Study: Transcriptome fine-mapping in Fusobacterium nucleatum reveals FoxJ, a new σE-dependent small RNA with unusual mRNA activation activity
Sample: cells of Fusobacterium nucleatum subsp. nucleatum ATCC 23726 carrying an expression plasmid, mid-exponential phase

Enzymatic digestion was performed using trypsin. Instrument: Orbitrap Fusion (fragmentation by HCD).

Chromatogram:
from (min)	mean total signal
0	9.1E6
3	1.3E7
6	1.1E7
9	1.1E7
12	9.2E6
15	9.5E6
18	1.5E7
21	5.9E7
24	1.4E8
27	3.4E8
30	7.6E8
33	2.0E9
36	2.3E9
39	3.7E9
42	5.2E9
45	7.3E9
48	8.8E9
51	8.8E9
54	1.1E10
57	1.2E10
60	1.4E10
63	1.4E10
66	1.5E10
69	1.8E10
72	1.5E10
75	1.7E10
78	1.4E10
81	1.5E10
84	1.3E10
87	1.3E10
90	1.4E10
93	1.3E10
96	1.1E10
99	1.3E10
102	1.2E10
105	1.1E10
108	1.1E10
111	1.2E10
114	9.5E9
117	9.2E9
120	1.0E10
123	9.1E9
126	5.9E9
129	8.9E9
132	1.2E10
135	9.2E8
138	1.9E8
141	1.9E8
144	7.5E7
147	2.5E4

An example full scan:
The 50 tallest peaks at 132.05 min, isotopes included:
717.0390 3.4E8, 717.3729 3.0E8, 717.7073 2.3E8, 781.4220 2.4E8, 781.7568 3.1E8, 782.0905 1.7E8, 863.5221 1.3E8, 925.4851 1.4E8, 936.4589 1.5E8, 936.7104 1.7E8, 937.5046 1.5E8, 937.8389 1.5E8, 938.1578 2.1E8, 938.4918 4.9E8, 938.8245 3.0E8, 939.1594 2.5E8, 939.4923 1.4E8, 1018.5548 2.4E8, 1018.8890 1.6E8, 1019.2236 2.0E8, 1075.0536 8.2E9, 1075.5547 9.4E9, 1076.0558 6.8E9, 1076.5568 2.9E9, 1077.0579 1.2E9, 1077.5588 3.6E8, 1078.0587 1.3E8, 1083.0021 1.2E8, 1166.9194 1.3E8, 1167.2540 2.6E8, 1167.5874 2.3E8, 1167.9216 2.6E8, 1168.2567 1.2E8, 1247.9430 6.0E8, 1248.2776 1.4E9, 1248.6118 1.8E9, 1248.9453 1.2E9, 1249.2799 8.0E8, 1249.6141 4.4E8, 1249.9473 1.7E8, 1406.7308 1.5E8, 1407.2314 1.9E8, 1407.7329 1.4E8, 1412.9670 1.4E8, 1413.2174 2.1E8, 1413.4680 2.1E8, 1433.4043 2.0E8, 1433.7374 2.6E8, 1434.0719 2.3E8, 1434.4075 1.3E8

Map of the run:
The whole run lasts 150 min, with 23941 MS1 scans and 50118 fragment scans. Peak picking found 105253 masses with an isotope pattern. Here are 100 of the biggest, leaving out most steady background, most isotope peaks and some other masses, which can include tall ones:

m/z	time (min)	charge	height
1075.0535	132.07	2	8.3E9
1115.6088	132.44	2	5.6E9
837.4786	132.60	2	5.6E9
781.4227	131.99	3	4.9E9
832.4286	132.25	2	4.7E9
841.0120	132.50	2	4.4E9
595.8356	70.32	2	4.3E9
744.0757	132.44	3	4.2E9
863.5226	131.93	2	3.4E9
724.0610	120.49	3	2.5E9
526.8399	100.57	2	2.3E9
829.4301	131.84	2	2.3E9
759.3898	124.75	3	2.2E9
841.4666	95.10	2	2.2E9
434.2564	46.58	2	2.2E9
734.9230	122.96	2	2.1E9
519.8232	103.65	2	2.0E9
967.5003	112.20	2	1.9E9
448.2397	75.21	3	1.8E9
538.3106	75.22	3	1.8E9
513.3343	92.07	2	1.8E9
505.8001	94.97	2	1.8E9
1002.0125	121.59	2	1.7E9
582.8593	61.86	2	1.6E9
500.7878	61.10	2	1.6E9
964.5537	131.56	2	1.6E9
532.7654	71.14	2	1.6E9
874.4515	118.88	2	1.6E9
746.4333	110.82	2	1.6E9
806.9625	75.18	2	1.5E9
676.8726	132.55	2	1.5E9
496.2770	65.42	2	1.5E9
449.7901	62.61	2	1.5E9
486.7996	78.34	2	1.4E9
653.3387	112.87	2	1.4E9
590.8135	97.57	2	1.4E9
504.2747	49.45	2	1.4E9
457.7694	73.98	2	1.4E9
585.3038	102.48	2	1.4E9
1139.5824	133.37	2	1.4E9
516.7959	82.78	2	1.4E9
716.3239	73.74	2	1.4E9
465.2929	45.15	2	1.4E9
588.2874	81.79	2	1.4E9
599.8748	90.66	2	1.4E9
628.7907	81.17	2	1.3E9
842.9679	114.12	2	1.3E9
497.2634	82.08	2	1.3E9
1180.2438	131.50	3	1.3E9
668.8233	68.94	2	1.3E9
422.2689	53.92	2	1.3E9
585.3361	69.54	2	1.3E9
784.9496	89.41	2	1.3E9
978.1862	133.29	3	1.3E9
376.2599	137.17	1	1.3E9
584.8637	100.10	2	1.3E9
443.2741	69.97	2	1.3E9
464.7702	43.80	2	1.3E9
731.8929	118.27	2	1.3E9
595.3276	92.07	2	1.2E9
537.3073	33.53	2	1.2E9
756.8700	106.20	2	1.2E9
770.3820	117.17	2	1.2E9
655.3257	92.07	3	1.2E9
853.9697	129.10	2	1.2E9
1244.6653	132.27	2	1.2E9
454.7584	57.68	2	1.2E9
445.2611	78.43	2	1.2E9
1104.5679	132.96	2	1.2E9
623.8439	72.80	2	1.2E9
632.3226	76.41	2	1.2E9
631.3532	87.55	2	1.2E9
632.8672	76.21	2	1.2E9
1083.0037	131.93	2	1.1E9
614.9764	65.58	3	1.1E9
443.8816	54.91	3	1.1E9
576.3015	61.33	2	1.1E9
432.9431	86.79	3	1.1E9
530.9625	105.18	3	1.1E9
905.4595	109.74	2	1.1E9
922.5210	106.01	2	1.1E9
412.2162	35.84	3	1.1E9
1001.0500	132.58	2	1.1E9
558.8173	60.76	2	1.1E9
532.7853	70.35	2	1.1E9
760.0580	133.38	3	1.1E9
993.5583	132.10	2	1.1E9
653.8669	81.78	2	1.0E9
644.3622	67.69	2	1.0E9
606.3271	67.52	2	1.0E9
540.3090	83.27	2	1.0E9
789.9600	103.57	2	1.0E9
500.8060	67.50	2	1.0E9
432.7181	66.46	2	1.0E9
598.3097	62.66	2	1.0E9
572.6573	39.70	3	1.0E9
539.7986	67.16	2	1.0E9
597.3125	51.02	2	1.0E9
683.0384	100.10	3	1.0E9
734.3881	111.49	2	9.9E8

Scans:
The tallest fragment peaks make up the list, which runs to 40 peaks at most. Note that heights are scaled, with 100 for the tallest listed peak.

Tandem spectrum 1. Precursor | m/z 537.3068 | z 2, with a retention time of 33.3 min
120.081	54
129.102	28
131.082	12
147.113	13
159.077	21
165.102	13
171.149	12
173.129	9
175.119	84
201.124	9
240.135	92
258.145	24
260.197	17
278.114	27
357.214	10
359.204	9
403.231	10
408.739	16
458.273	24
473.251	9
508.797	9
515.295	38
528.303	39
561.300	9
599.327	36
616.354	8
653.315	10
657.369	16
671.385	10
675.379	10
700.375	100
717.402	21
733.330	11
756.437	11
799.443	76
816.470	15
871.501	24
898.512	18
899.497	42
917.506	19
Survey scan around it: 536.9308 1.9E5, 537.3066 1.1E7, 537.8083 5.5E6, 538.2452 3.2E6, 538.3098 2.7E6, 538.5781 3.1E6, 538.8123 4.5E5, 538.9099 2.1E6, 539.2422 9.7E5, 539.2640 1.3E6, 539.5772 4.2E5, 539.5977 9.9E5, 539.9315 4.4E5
Peaks accounted for:
175.119: y1 +R
403.231: y3 +VE
616.354: y5 +GR
717.402: y6 +T
359.204: y6^2
816.470: y7 +V
408.739: y7^2
458.273: y8^2 +V
508.797: y9^2 +T
159.077: b2 +GT
258.145: b3 +V
357.214: b4 +V
671.385: b7 +TGR
899.497: b9 +VE
599.327: y5-17
700.375: y6-17
799.443: y7-17
898.512: y8-17
240.135: b3-18
131.082: a2
871.501: a9
528.303: precursor-18^2
173.129: internal TV-28
201.124: internal TV
First choice: GTVVTGRVER [99%]

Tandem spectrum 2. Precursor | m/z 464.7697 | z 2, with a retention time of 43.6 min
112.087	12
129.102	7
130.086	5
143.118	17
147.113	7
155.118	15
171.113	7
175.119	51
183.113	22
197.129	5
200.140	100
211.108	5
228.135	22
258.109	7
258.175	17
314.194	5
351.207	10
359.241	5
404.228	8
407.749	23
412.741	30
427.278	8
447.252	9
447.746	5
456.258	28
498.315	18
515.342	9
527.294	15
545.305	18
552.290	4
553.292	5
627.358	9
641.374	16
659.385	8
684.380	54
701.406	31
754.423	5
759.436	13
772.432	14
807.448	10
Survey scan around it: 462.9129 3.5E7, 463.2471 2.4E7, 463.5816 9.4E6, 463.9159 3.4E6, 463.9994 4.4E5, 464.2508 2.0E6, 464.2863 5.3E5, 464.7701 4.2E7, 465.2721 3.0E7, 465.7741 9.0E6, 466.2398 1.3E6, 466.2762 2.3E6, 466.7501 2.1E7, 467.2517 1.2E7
Peaks accounted for:
175.119: y1 +R
515.342: y4 +ALR
258.175: y4^2
701.406: y6 +GE
351.207: y6^2
407.749: y7^2 +L
228.135: b2 +NL
754.423: b7
314.194: y2-17
427.278: y3-17
498.315: y4-17
627.358: y5-17
684.380: y6-17
211.108: b2-17
200.140: a2
456.258: precursor-17^2
143.118: internal LG-28
171.113: internal LG
258.109: internal GEA
112.087: Imm-R-17
First choice: NLGEALRR [99%]

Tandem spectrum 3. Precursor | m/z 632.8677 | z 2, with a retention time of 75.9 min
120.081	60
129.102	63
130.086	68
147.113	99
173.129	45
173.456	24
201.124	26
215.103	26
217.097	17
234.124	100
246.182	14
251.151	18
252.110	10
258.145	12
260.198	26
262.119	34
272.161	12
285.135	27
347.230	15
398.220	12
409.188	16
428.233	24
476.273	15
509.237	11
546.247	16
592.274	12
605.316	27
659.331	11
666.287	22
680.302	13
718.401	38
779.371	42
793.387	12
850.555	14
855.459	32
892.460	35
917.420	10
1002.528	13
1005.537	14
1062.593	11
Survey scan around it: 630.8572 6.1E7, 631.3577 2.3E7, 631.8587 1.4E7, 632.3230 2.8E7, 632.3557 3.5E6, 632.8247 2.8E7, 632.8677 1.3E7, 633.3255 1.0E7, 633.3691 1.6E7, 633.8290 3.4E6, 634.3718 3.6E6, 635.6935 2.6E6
Peaks accounted for:
147.113: y1 +K
260.198: y2 +I
850.555: y7
215.103: b2 +VD
666.287: b6
779.371: b7 +L
892.460: b8 +L
1005.537: b9 +L
129.102: y1-18
130.086: y1-17
258.145: a3
First choice: VDAEHNLLLIK [99%]
Probably co-isolated: NFFHLEETVK/2 at m/z 632.32, with y2 246.182, b2 262.119, y3 347.230, b3 409.188, y4 476.273, b4 546.247, y5 605.316, b5 659.331, y6 718.401, y7 855.459, b7 917.420, y8 1002.528

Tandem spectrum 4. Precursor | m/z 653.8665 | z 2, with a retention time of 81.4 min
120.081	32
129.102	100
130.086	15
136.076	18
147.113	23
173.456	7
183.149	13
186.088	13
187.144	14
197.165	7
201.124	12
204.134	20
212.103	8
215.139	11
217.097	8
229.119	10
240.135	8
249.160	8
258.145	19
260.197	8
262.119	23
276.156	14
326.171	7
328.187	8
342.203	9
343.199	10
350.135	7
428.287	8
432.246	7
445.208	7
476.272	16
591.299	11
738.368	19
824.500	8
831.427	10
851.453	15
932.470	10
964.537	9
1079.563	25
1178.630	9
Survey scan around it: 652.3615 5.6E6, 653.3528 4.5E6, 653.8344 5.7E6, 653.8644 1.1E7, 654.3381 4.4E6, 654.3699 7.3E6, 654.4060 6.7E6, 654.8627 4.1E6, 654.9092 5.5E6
Peaks accounted for:
147.113: y1 +K
276.156: y2 +E
476.272: y4 +SI
591.299: y5 +D
738.368: y6 +F
851.453: y7 +I
964.537: y8 +I
1079.563: y9 +D
1178.630: y10 +V
343.199: b3 +KVD
129.102: y1-18
130.086: y1-17
258.145: y2-18
326.171: b3-17
328.187: internal VDI
342.203: internal DII
350.135: internal FDS
120.081: Imm-F
First choice: KVDIIFDSIEK [99%]

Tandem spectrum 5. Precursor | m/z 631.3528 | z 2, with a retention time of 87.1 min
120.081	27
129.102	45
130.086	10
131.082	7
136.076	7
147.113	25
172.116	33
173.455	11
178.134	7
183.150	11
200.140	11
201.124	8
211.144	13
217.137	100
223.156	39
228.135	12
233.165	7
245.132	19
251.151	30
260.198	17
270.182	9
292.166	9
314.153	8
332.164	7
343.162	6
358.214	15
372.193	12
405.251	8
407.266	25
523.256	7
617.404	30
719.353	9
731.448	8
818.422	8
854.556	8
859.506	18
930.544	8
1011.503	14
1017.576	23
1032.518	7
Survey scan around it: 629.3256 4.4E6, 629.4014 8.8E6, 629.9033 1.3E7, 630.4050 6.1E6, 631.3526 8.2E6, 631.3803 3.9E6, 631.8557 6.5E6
Peaks accounted for:
147.113: y1 +K
260.198: y2 +L
407.266: y3 +F
617.404: y5 +PI
731.448: y6 +N
859.506: y8 +GA
930.544: y9 +A
1017.576: y10 +S
245.132: b2 +ML
332.164: b3 +S
129.102: y1-18
130.086: y1-17
314.153: b3-18
217.137: a2
183.150: internal PI-28
201.124: internal LS
211.144: internal PI
358.214: internal PIF
120.081: Imm-F
First choice: MLSAGANPIFLK [99%]

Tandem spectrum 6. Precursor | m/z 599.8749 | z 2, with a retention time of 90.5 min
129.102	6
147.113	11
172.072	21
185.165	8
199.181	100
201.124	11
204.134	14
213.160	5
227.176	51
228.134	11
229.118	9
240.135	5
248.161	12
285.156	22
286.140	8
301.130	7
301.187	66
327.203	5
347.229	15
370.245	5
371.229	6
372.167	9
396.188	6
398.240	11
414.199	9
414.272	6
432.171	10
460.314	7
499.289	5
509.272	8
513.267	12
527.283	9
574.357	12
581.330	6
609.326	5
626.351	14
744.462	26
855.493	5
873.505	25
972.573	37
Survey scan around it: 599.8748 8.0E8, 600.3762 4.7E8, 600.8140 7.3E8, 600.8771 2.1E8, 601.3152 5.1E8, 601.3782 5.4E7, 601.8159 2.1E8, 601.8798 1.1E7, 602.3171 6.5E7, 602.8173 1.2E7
Peaks accounted for:
147.113: y1 +K
248.161: y2 +T
347.229: y3 +V
460.314: y4 +I
574.357: y5 +N
744.462: y7 +GI
873.505: y8 +E
972.573: y9 +V
227.176: b2 +II
129.102: y1-18
855.493: y8-18
199.181: a2
185.165: internal IV-28
201.124: internal VT
213.160: internal IV
228.134: internal IN
229.118: internal VE
285.156: internal GIN
286.140: internal VEG
327.203: internal NIV
398.240: internal GINI
414.199: internal EGIN
First choice: IIVEGINIVTK [99%]

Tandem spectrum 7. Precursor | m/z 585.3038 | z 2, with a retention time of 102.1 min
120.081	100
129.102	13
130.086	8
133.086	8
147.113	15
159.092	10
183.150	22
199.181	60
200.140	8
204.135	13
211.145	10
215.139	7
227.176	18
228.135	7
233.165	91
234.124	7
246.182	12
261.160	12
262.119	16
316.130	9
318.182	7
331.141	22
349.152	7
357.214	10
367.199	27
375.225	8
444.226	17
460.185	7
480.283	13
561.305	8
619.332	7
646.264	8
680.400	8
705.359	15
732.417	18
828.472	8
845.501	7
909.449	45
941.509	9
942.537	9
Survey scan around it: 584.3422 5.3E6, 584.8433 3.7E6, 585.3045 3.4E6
Peaks accounted for:
147.113: y1 +K
246.182: y2 +V
375.225: y3 +E
561.305: y4 +W
705.359: y6 +GS
909.449: y8 +GF
261.160: b2 +FI
318.182: b3 +G
129.102: y1-18
130.086: y1-17
357.214: y3-18
233.165: a2
262.119: internal GFG
316.130: internal WE
331.141: internal GSW
349.152: internal GFGS
460.185: internal GSWE
120.081: Imm-F
159.092: Imm-W
First choice: FIGFGSWEVK [99%]
Probably co-isolated: IINFSIIYGK/2 at m/z 584.34, with y2 204.135, b2 227.176, y3 367.199, y4 480.283, y6 680.400, y8 941.509

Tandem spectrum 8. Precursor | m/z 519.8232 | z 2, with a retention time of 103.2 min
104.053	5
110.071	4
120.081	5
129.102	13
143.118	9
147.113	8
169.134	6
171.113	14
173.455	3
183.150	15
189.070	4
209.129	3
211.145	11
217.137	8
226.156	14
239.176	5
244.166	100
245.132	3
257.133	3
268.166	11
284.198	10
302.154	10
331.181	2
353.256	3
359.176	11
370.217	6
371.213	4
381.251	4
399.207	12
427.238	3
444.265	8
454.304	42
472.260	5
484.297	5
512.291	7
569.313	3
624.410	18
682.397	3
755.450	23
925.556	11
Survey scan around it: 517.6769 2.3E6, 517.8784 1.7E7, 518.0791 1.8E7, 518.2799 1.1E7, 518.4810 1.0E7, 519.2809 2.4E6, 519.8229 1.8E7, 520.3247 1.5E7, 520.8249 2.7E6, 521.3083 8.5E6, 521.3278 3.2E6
Peaks accounted for:
147.113: y1 +K
244.166: y2 +P
454.304: y4 +PI
624.410: y6 +GI
755.450: y7 +M
925.556: y9 +GI
171.113: b2 +IG
284.198: b3 +I
472.260: b5 +MG
682.397: b7 +IP
129.102: y1-18
226.156: y2-18
143.118: a2
444.265: a5
183.150: internal IP-28
189.070: internal MG
211.145: internal IP
217.137: internal IM-28
245.132: internal IM
268.166: internal GIP
302.154: internal GIM
359.176: internal GIMG
381.251: internal GIPI
399.207: internal MGIP
104.053: Imm-M
First choice: IGIMGIPIPK [99%]

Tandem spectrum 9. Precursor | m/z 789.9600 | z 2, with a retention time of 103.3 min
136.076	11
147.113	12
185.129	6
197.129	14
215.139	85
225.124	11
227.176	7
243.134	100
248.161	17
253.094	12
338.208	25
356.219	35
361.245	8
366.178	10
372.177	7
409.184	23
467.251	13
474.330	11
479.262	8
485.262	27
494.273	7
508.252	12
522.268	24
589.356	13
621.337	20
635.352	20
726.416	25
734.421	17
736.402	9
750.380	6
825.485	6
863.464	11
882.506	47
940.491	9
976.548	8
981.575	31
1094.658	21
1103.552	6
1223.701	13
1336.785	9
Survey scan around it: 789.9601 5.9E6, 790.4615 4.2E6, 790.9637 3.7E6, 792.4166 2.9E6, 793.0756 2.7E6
Peaks accounted for:
147.113: y1 +K
248.161: y2 +T
361.245: y3 +L
474.330: y4 +I
589.356: y5 +D
726.416: y6 +H
825.485: y7 +V
882.506: y8 +G
981.575: y9 +V
1094.658: y10 +L
1223.701: y11 +E
1336.785: y12 +L
243.134: b2 +EI
356.219: b3 +L
485.262: b4 +E
225.124: b2-18
338.208: b3-18
467.251: b4-18
215.139: a2
227.176: internal IL
253.094: internal HD
366.178: internal HDI
409.184: internal GVHD
479.262: internal HDIL
First choice: EILELVGVHDILTK [99%]

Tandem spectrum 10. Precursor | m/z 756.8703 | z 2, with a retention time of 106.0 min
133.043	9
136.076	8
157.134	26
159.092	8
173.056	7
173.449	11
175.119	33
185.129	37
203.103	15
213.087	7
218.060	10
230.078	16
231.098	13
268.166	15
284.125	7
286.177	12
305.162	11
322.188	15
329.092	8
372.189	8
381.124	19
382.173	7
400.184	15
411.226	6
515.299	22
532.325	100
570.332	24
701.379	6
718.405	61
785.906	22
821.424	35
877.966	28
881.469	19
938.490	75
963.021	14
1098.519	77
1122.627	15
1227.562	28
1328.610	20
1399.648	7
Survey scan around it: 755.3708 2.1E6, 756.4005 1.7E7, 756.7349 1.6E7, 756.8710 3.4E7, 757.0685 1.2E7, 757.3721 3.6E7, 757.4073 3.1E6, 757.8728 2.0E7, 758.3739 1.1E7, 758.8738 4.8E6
Peaks accounted for:
175.119: y1 +R
322.188: y2 +F
532.325: y4 +PI
718.405: y5 +W
881.469: y6 +Y
938.490: y7 +G
1098.519: y8 +C(+57.02)
1227.562: y9 +E
1328.610: y10 +T
1399.648: y11 +A
185.129: b2 +LA
286.177: b3 +T
305.162: y2-17
515.299: y4-17
701.379: y5-17
268.166: b3-18
157.134: a2
203.103: internal TE-28
213.087: internal TE-18
218.060: internal C(+57.02)G
231.098: internal TE
381.124: internal C(+57.02)GY
133.043: Imm-C(cam)
136.076: Imm-Y
159.092: Imm-W
First choice: LATEC(+57.02)GYWPIFR [99%]

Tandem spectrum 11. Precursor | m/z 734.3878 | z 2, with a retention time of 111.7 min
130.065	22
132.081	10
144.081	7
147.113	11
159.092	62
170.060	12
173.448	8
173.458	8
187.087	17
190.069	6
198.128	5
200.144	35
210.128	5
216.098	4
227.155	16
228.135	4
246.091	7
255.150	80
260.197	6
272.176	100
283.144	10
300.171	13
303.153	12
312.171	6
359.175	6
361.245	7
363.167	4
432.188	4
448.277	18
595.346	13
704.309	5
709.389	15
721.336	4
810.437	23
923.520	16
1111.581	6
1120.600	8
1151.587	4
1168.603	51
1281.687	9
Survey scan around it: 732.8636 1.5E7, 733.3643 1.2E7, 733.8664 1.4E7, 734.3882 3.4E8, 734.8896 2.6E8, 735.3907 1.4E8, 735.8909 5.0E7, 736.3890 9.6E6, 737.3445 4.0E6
Peaks accounted for:
147.113: y1 +K
260.197: y2 +I
361.245: y3 +T
448.277: y4 +S
595.346: y5 +F
709.389: y6 +N
810.437: y7 +T
923.520: y8 +L
1111.581: y10 +GM
1168.603: y11 +G
1281.687: y12 +L
300.171: b2 +WL
1151.587: y11-17
272.176: a2
216.098: internal TN
228.135: internal LGG
246.091: internal GGM
359.175: internal LGGM
363.167: internal TNF
159.092: Imm-W
First choice: WLGGMLTNFSTIK [99%]

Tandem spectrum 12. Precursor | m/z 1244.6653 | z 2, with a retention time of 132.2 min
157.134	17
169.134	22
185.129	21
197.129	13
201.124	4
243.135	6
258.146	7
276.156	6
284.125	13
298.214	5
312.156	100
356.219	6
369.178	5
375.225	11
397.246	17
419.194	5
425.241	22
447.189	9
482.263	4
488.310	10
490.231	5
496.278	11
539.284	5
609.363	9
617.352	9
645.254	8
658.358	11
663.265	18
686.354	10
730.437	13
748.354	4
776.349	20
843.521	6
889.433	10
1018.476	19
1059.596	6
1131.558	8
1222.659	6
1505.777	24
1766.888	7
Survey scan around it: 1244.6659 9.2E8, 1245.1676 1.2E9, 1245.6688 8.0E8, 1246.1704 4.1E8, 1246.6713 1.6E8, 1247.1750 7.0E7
Peaks accounted for:
276.156: y2 +EK
375.225: y3 +V
488.310: y4 +I
617.352: y5 +E
730.437: y6 +L
843.521: y7 +I
1059.596: y9 +SE
1222.659: y10 +Y
1505.777: y13 +PAD
1766.888: y16 +GGF
185.129: b2 +AI
298.214: b3 +I
609.363: b6 +PVD
258.146: y2-18
157.134: a2
284.125: internal PAD
312.156: internal PVD
356.219: internal EIL
425.241: internal IPVD
447.189: internal PADY
482.263: internal PVDIG
539.284: internal PVDIGG
663.265: internal PADYSE
First choice: AIIPVDIGGFPADYSEILEIVEK [99%]

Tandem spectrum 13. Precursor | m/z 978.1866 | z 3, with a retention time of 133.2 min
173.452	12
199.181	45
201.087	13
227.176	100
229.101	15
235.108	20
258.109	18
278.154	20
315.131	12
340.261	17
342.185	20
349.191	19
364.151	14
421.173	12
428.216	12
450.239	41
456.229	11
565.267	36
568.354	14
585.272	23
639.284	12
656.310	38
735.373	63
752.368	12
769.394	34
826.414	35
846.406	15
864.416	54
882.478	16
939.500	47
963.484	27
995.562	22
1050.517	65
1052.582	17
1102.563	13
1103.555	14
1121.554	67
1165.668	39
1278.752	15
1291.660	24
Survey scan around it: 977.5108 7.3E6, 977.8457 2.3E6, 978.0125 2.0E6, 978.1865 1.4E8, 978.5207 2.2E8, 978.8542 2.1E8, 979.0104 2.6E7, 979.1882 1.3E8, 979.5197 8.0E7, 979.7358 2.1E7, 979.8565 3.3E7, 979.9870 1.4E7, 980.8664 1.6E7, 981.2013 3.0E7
Peaks accounted for:
278.154: y2 +MK
349.191: y3 +A
450.239: y4 +T
565.267: y5 +D
735.373: y7 +GI
864.416: y8 +E
963.484: y9 +V
1050.517: y10 +S
1121.554: y11 +A
1291.660: y13 +GI
227.176: b2 +IL
340.261: b3 +I
568.354: b5 +PM
995.562: b9
1165.668: b11 +IG
1278.752: b12 +I
846.406: y8-18
199.181: a2
201.087: internal EA
229.101: internal PM
235.108: internal YA
258.109: internal AEG
315.131: internal NEA
342.185: internal IPM
364.151: internal YAE
421.173: internal YAEG
428.216: internal INEA
456.229: internal PMIN
585.272: internal PMINE
656.310: internal PMINEA
First choice: ILIPMINEAIGIYAEGIASVEGIDTAMK [99%]

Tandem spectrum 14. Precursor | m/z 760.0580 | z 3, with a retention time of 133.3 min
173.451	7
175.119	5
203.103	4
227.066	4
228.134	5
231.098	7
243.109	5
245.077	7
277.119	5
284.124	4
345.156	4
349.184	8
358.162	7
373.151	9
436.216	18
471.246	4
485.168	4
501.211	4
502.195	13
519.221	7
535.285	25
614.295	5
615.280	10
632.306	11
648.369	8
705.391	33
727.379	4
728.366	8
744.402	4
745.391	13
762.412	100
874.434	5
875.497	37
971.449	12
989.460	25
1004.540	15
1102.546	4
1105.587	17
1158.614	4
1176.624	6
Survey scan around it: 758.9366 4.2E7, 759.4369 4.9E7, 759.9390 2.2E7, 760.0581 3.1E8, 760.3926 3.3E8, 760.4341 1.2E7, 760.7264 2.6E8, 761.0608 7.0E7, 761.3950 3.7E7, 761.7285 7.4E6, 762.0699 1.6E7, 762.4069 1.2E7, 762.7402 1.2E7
Peaks accounted for:
175.119: y1 +R
349.184: y3 +SS
436.216: y4 +S
535.285: y5 +V
648.369: y6 +I
705.391: y7 +G
762.412: y8 +G
875.497: y9 +I
1004.540: y10 +E
1105.587: y11 +T
1176.624: y12 +A
243.109: b2 +QN
519.221: b4 +FE
632.306: b5 +L
745.391: b6 +L
874.434: b7 +E
989.460: b8 +D
1102.546: b9 +L
744.402: y8-18
1158.614: y12-18
373.151: b3-17
501.211: b4-18
502.195: b4-17
614.295: b5-18
615.280: b5-17
727.379: b6-18
728.366: b6-17
971.449: b8-18
203.103: internal TE-28
227.066: internal ED-18
228.134: internal IGG
231.098: internal TE
245.077: internal ED
277.119: internal FE
358.162: internal LED
471.246: internal LLED
First choice: QNFELLEDLATEIGGIVSSSR [99%]

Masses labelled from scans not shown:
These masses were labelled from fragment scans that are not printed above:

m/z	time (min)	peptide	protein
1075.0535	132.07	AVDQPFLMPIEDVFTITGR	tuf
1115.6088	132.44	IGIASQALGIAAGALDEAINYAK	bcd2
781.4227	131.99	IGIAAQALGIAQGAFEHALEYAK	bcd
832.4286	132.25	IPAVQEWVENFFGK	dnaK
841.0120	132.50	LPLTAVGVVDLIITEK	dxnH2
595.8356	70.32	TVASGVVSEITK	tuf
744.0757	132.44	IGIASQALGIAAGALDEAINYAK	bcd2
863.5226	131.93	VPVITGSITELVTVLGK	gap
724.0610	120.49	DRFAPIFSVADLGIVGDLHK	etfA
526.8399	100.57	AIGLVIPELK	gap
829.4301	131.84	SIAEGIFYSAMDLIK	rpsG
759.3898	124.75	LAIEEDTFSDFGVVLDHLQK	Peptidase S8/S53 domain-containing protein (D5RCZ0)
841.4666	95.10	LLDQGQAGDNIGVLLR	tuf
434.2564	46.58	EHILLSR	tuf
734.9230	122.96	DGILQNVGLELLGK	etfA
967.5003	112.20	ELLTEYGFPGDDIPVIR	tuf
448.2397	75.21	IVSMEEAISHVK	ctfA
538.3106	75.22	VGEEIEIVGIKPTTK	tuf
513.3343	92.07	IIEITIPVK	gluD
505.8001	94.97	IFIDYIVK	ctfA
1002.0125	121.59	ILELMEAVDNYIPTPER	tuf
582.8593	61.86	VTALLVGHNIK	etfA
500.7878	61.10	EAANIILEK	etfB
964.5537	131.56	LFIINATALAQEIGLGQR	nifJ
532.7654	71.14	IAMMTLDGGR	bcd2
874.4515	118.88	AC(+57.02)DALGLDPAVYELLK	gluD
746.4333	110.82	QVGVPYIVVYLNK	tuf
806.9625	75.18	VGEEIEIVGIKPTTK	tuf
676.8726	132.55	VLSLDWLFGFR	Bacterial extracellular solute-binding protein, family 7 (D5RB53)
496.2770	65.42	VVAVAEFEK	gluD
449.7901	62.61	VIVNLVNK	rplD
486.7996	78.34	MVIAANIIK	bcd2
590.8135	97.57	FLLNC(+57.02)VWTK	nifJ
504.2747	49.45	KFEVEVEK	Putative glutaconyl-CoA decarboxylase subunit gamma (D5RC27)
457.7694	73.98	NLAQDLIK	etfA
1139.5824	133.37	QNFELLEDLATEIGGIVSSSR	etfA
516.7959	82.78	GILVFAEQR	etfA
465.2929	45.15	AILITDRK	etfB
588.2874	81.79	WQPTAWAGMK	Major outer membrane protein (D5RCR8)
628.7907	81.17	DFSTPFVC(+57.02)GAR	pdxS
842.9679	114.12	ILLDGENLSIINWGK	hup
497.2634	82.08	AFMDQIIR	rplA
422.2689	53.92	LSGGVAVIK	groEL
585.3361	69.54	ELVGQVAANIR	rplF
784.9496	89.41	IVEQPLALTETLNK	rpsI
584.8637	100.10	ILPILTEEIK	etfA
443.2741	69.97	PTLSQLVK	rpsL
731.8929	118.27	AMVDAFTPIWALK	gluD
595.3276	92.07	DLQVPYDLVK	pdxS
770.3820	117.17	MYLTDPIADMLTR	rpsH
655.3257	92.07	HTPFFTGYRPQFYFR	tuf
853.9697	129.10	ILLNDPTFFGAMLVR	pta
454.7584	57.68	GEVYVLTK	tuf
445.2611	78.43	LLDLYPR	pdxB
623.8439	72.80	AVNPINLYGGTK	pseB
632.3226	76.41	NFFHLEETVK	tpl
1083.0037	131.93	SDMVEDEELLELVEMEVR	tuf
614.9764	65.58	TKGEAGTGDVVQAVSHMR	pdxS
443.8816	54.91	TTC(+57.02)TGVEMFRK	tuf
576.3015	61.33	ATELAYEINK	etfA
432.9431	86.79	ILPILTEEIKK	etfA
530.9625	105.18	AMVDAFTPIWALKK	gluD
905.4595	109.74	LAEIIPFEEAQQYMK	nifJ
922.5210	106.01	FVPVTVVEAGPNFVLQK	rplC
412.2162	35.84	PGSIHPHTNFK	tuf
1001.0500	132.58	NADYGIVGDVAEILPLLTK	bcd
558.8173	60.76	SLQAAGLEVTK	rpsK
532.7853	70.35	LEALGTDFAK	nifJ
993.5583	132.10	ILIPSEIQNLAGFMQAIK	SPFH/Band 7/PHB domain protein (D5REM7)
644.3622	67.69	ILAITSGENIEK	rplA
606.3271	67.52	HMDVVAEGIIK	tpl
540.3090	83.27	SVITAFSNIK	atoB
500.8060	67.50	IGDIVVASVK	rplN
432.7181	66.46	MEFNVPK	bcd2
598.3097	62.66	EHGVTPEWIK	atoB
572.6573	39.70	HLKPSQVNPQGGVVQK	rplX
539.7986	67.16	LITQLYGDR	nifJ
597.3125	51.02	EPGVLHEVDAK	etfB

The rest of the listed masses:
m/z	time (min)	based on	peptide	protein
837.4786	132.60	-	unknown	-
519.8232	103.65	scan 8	IGIMGIPIPK	bcd2
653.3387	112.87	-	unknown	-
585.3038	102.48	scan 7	FIGFGSWEVK	hupA
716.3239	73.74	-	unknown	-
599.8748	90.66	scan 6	IIVEGINIVTK	rplX
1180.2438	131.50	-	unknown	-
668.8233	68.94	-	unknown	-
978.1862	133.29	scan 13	ILIPMINEAIGIYAEGIASVEGIDTAMK	hbd
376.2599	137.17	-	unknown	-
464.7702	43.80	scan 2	NLGEALRR	pdxS
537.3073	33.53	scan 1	GTVVTGRVER	tuf
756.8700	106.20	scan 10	LATEC(+57.02)GYWPIFR	nifJ
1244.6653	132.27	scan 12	AIIPVDIGGFPADYSEILEIVEK	DegT/DnrJ/EryC1/StrS aminotransferase family protein (D5RFH3)
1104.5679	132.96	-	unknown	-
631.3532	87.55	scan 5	MLSAGANPIFLK	groEL
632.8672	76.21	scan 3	VDAEHNLLLIK	rplC
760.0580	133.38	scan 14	QNFELLEDLATEIGGIVSSSR	etfA
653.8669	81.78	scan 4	KVDIIFDSIEK	hup
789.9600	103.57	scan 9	EILELVGVHDILTK	rpsE
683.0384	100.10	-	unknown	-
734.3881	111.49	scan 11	WLGGMLTNFSTIK	rpsB

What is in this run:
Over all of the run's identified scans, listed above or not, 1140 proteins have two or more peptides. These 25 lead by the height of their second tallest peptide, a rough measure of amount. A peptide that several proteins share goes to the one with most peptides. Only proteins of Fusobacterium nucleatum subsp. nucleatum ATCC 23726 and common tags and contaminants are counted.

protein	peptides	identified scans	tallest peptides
Elongation factor Tu (tuf, Q8R603)	65	284	8.3E9 4.3E9 2.2E9
Glyceraldehyde-3-phosphate dehydrogenase (gap, D5RAR0)	27	120	3.4E9 2.3E9 8.3E8
Electron transfer flavoprotein FAD-binding domain protein (etfA, D5RDU7)	44	167	2.5E9 2.1E9 1.6E9
Acyl-CoA dehydrogenase, C-terminal domain protein (bcd2, D5RDU9)	29	148	5.6E9 2.0E9 1.6E9
3-oxoacid CoA-transferase, A subunit (ctfA, D5RCS0)	24	72	1.8E9 1.8E9 7.7E8
Glutamate dehydrogenase (gluD, D5RE87)	42	122	1.8E9 1.6E9 1.5E9
Pyruvate synthase (nifJ, D5RD18)	113	298	1.6E9 1.4E9 1.2E9
Electron transfer flavoprotein domain protein (etfB, D5RDU8)	28	108	1.6E9 1.4E9 1.0E9
Chaperonin GroEL (groEL, Q8R5X7)	53	238	1.3E9 1.3E9 1.2E9
Pyridoxal 5'-phosphate synthase subunit PdxS (pdxS, Q8RDP7)	27	122	1.3E9 1.3E9 1.2E9
Rubredoxin (bcd, D5RDA0)	45	121	4.9E9 1.1E9 8.6E8
Large ribosomal subunit protein uL3 (rplC, Q8RIF5)	24	96	1.2E9 1.1E9 8.3E8
Acetyl-CoA C-acetyltransferase (atoB, D5RE94)	59	256	1.0E9 1.0E9 7.4E8
Tyrosine phenol-lyase (tpl, Q8RHM6)	52	170	1.2E9 1.0E9 8.9E8
Large ribosomal subunit protein uL1 (rplA, Q8RHI3)	20	45	1.3E9 1.0E9 7.0E8
Large ribosomal subunit protein uL24 (rplX, Q8RIG6)	12	24	1.4E9 1.0E9 5.9E8
DNA-binding protein HU (hup, D5RDR6)	6	19	1.3E9 1.0E9 5.6E7
3-oxoacyl-[acyl-carrier-protein] reductase (fabG, D5RE93)	15	51	9.9E8 9.7E8 6.4E8
Small ribosomal subunit protein uS9 (rpsI, Q8RGG8)	10	18	1.3E9 9.7E8 7.4E8
4-phosphoerythronate dehydrogenase (pdxB, D5RE86)	35	70	1.2E9 9.6E8 7.6E8
UDP-N-acetylglucosamine 4,6-dehydratase (pseB, D5RFG3)	38	109	1.2E9 9.5E8 6.0E8
Large ribosomal subunit protein uL4 (rplD, Q8RIF6)	15	76	1.5E9 9.5E8 4.6E8
DNA-binding protein HU 1 (hupA, D5RAC4)	8	21	1.4E9 9.5E8 7.3E8
DegT/DnrJ/EryC1/StrS aminotransferase family protein (HMPREF0397_1958, D5RFH3)	39	80	1.2E9 9.3E8 3.1E8
Chaperone protein DnaK (dnaK, Q8RH05)	54	213	4.7E9 9.1E8 8.7E8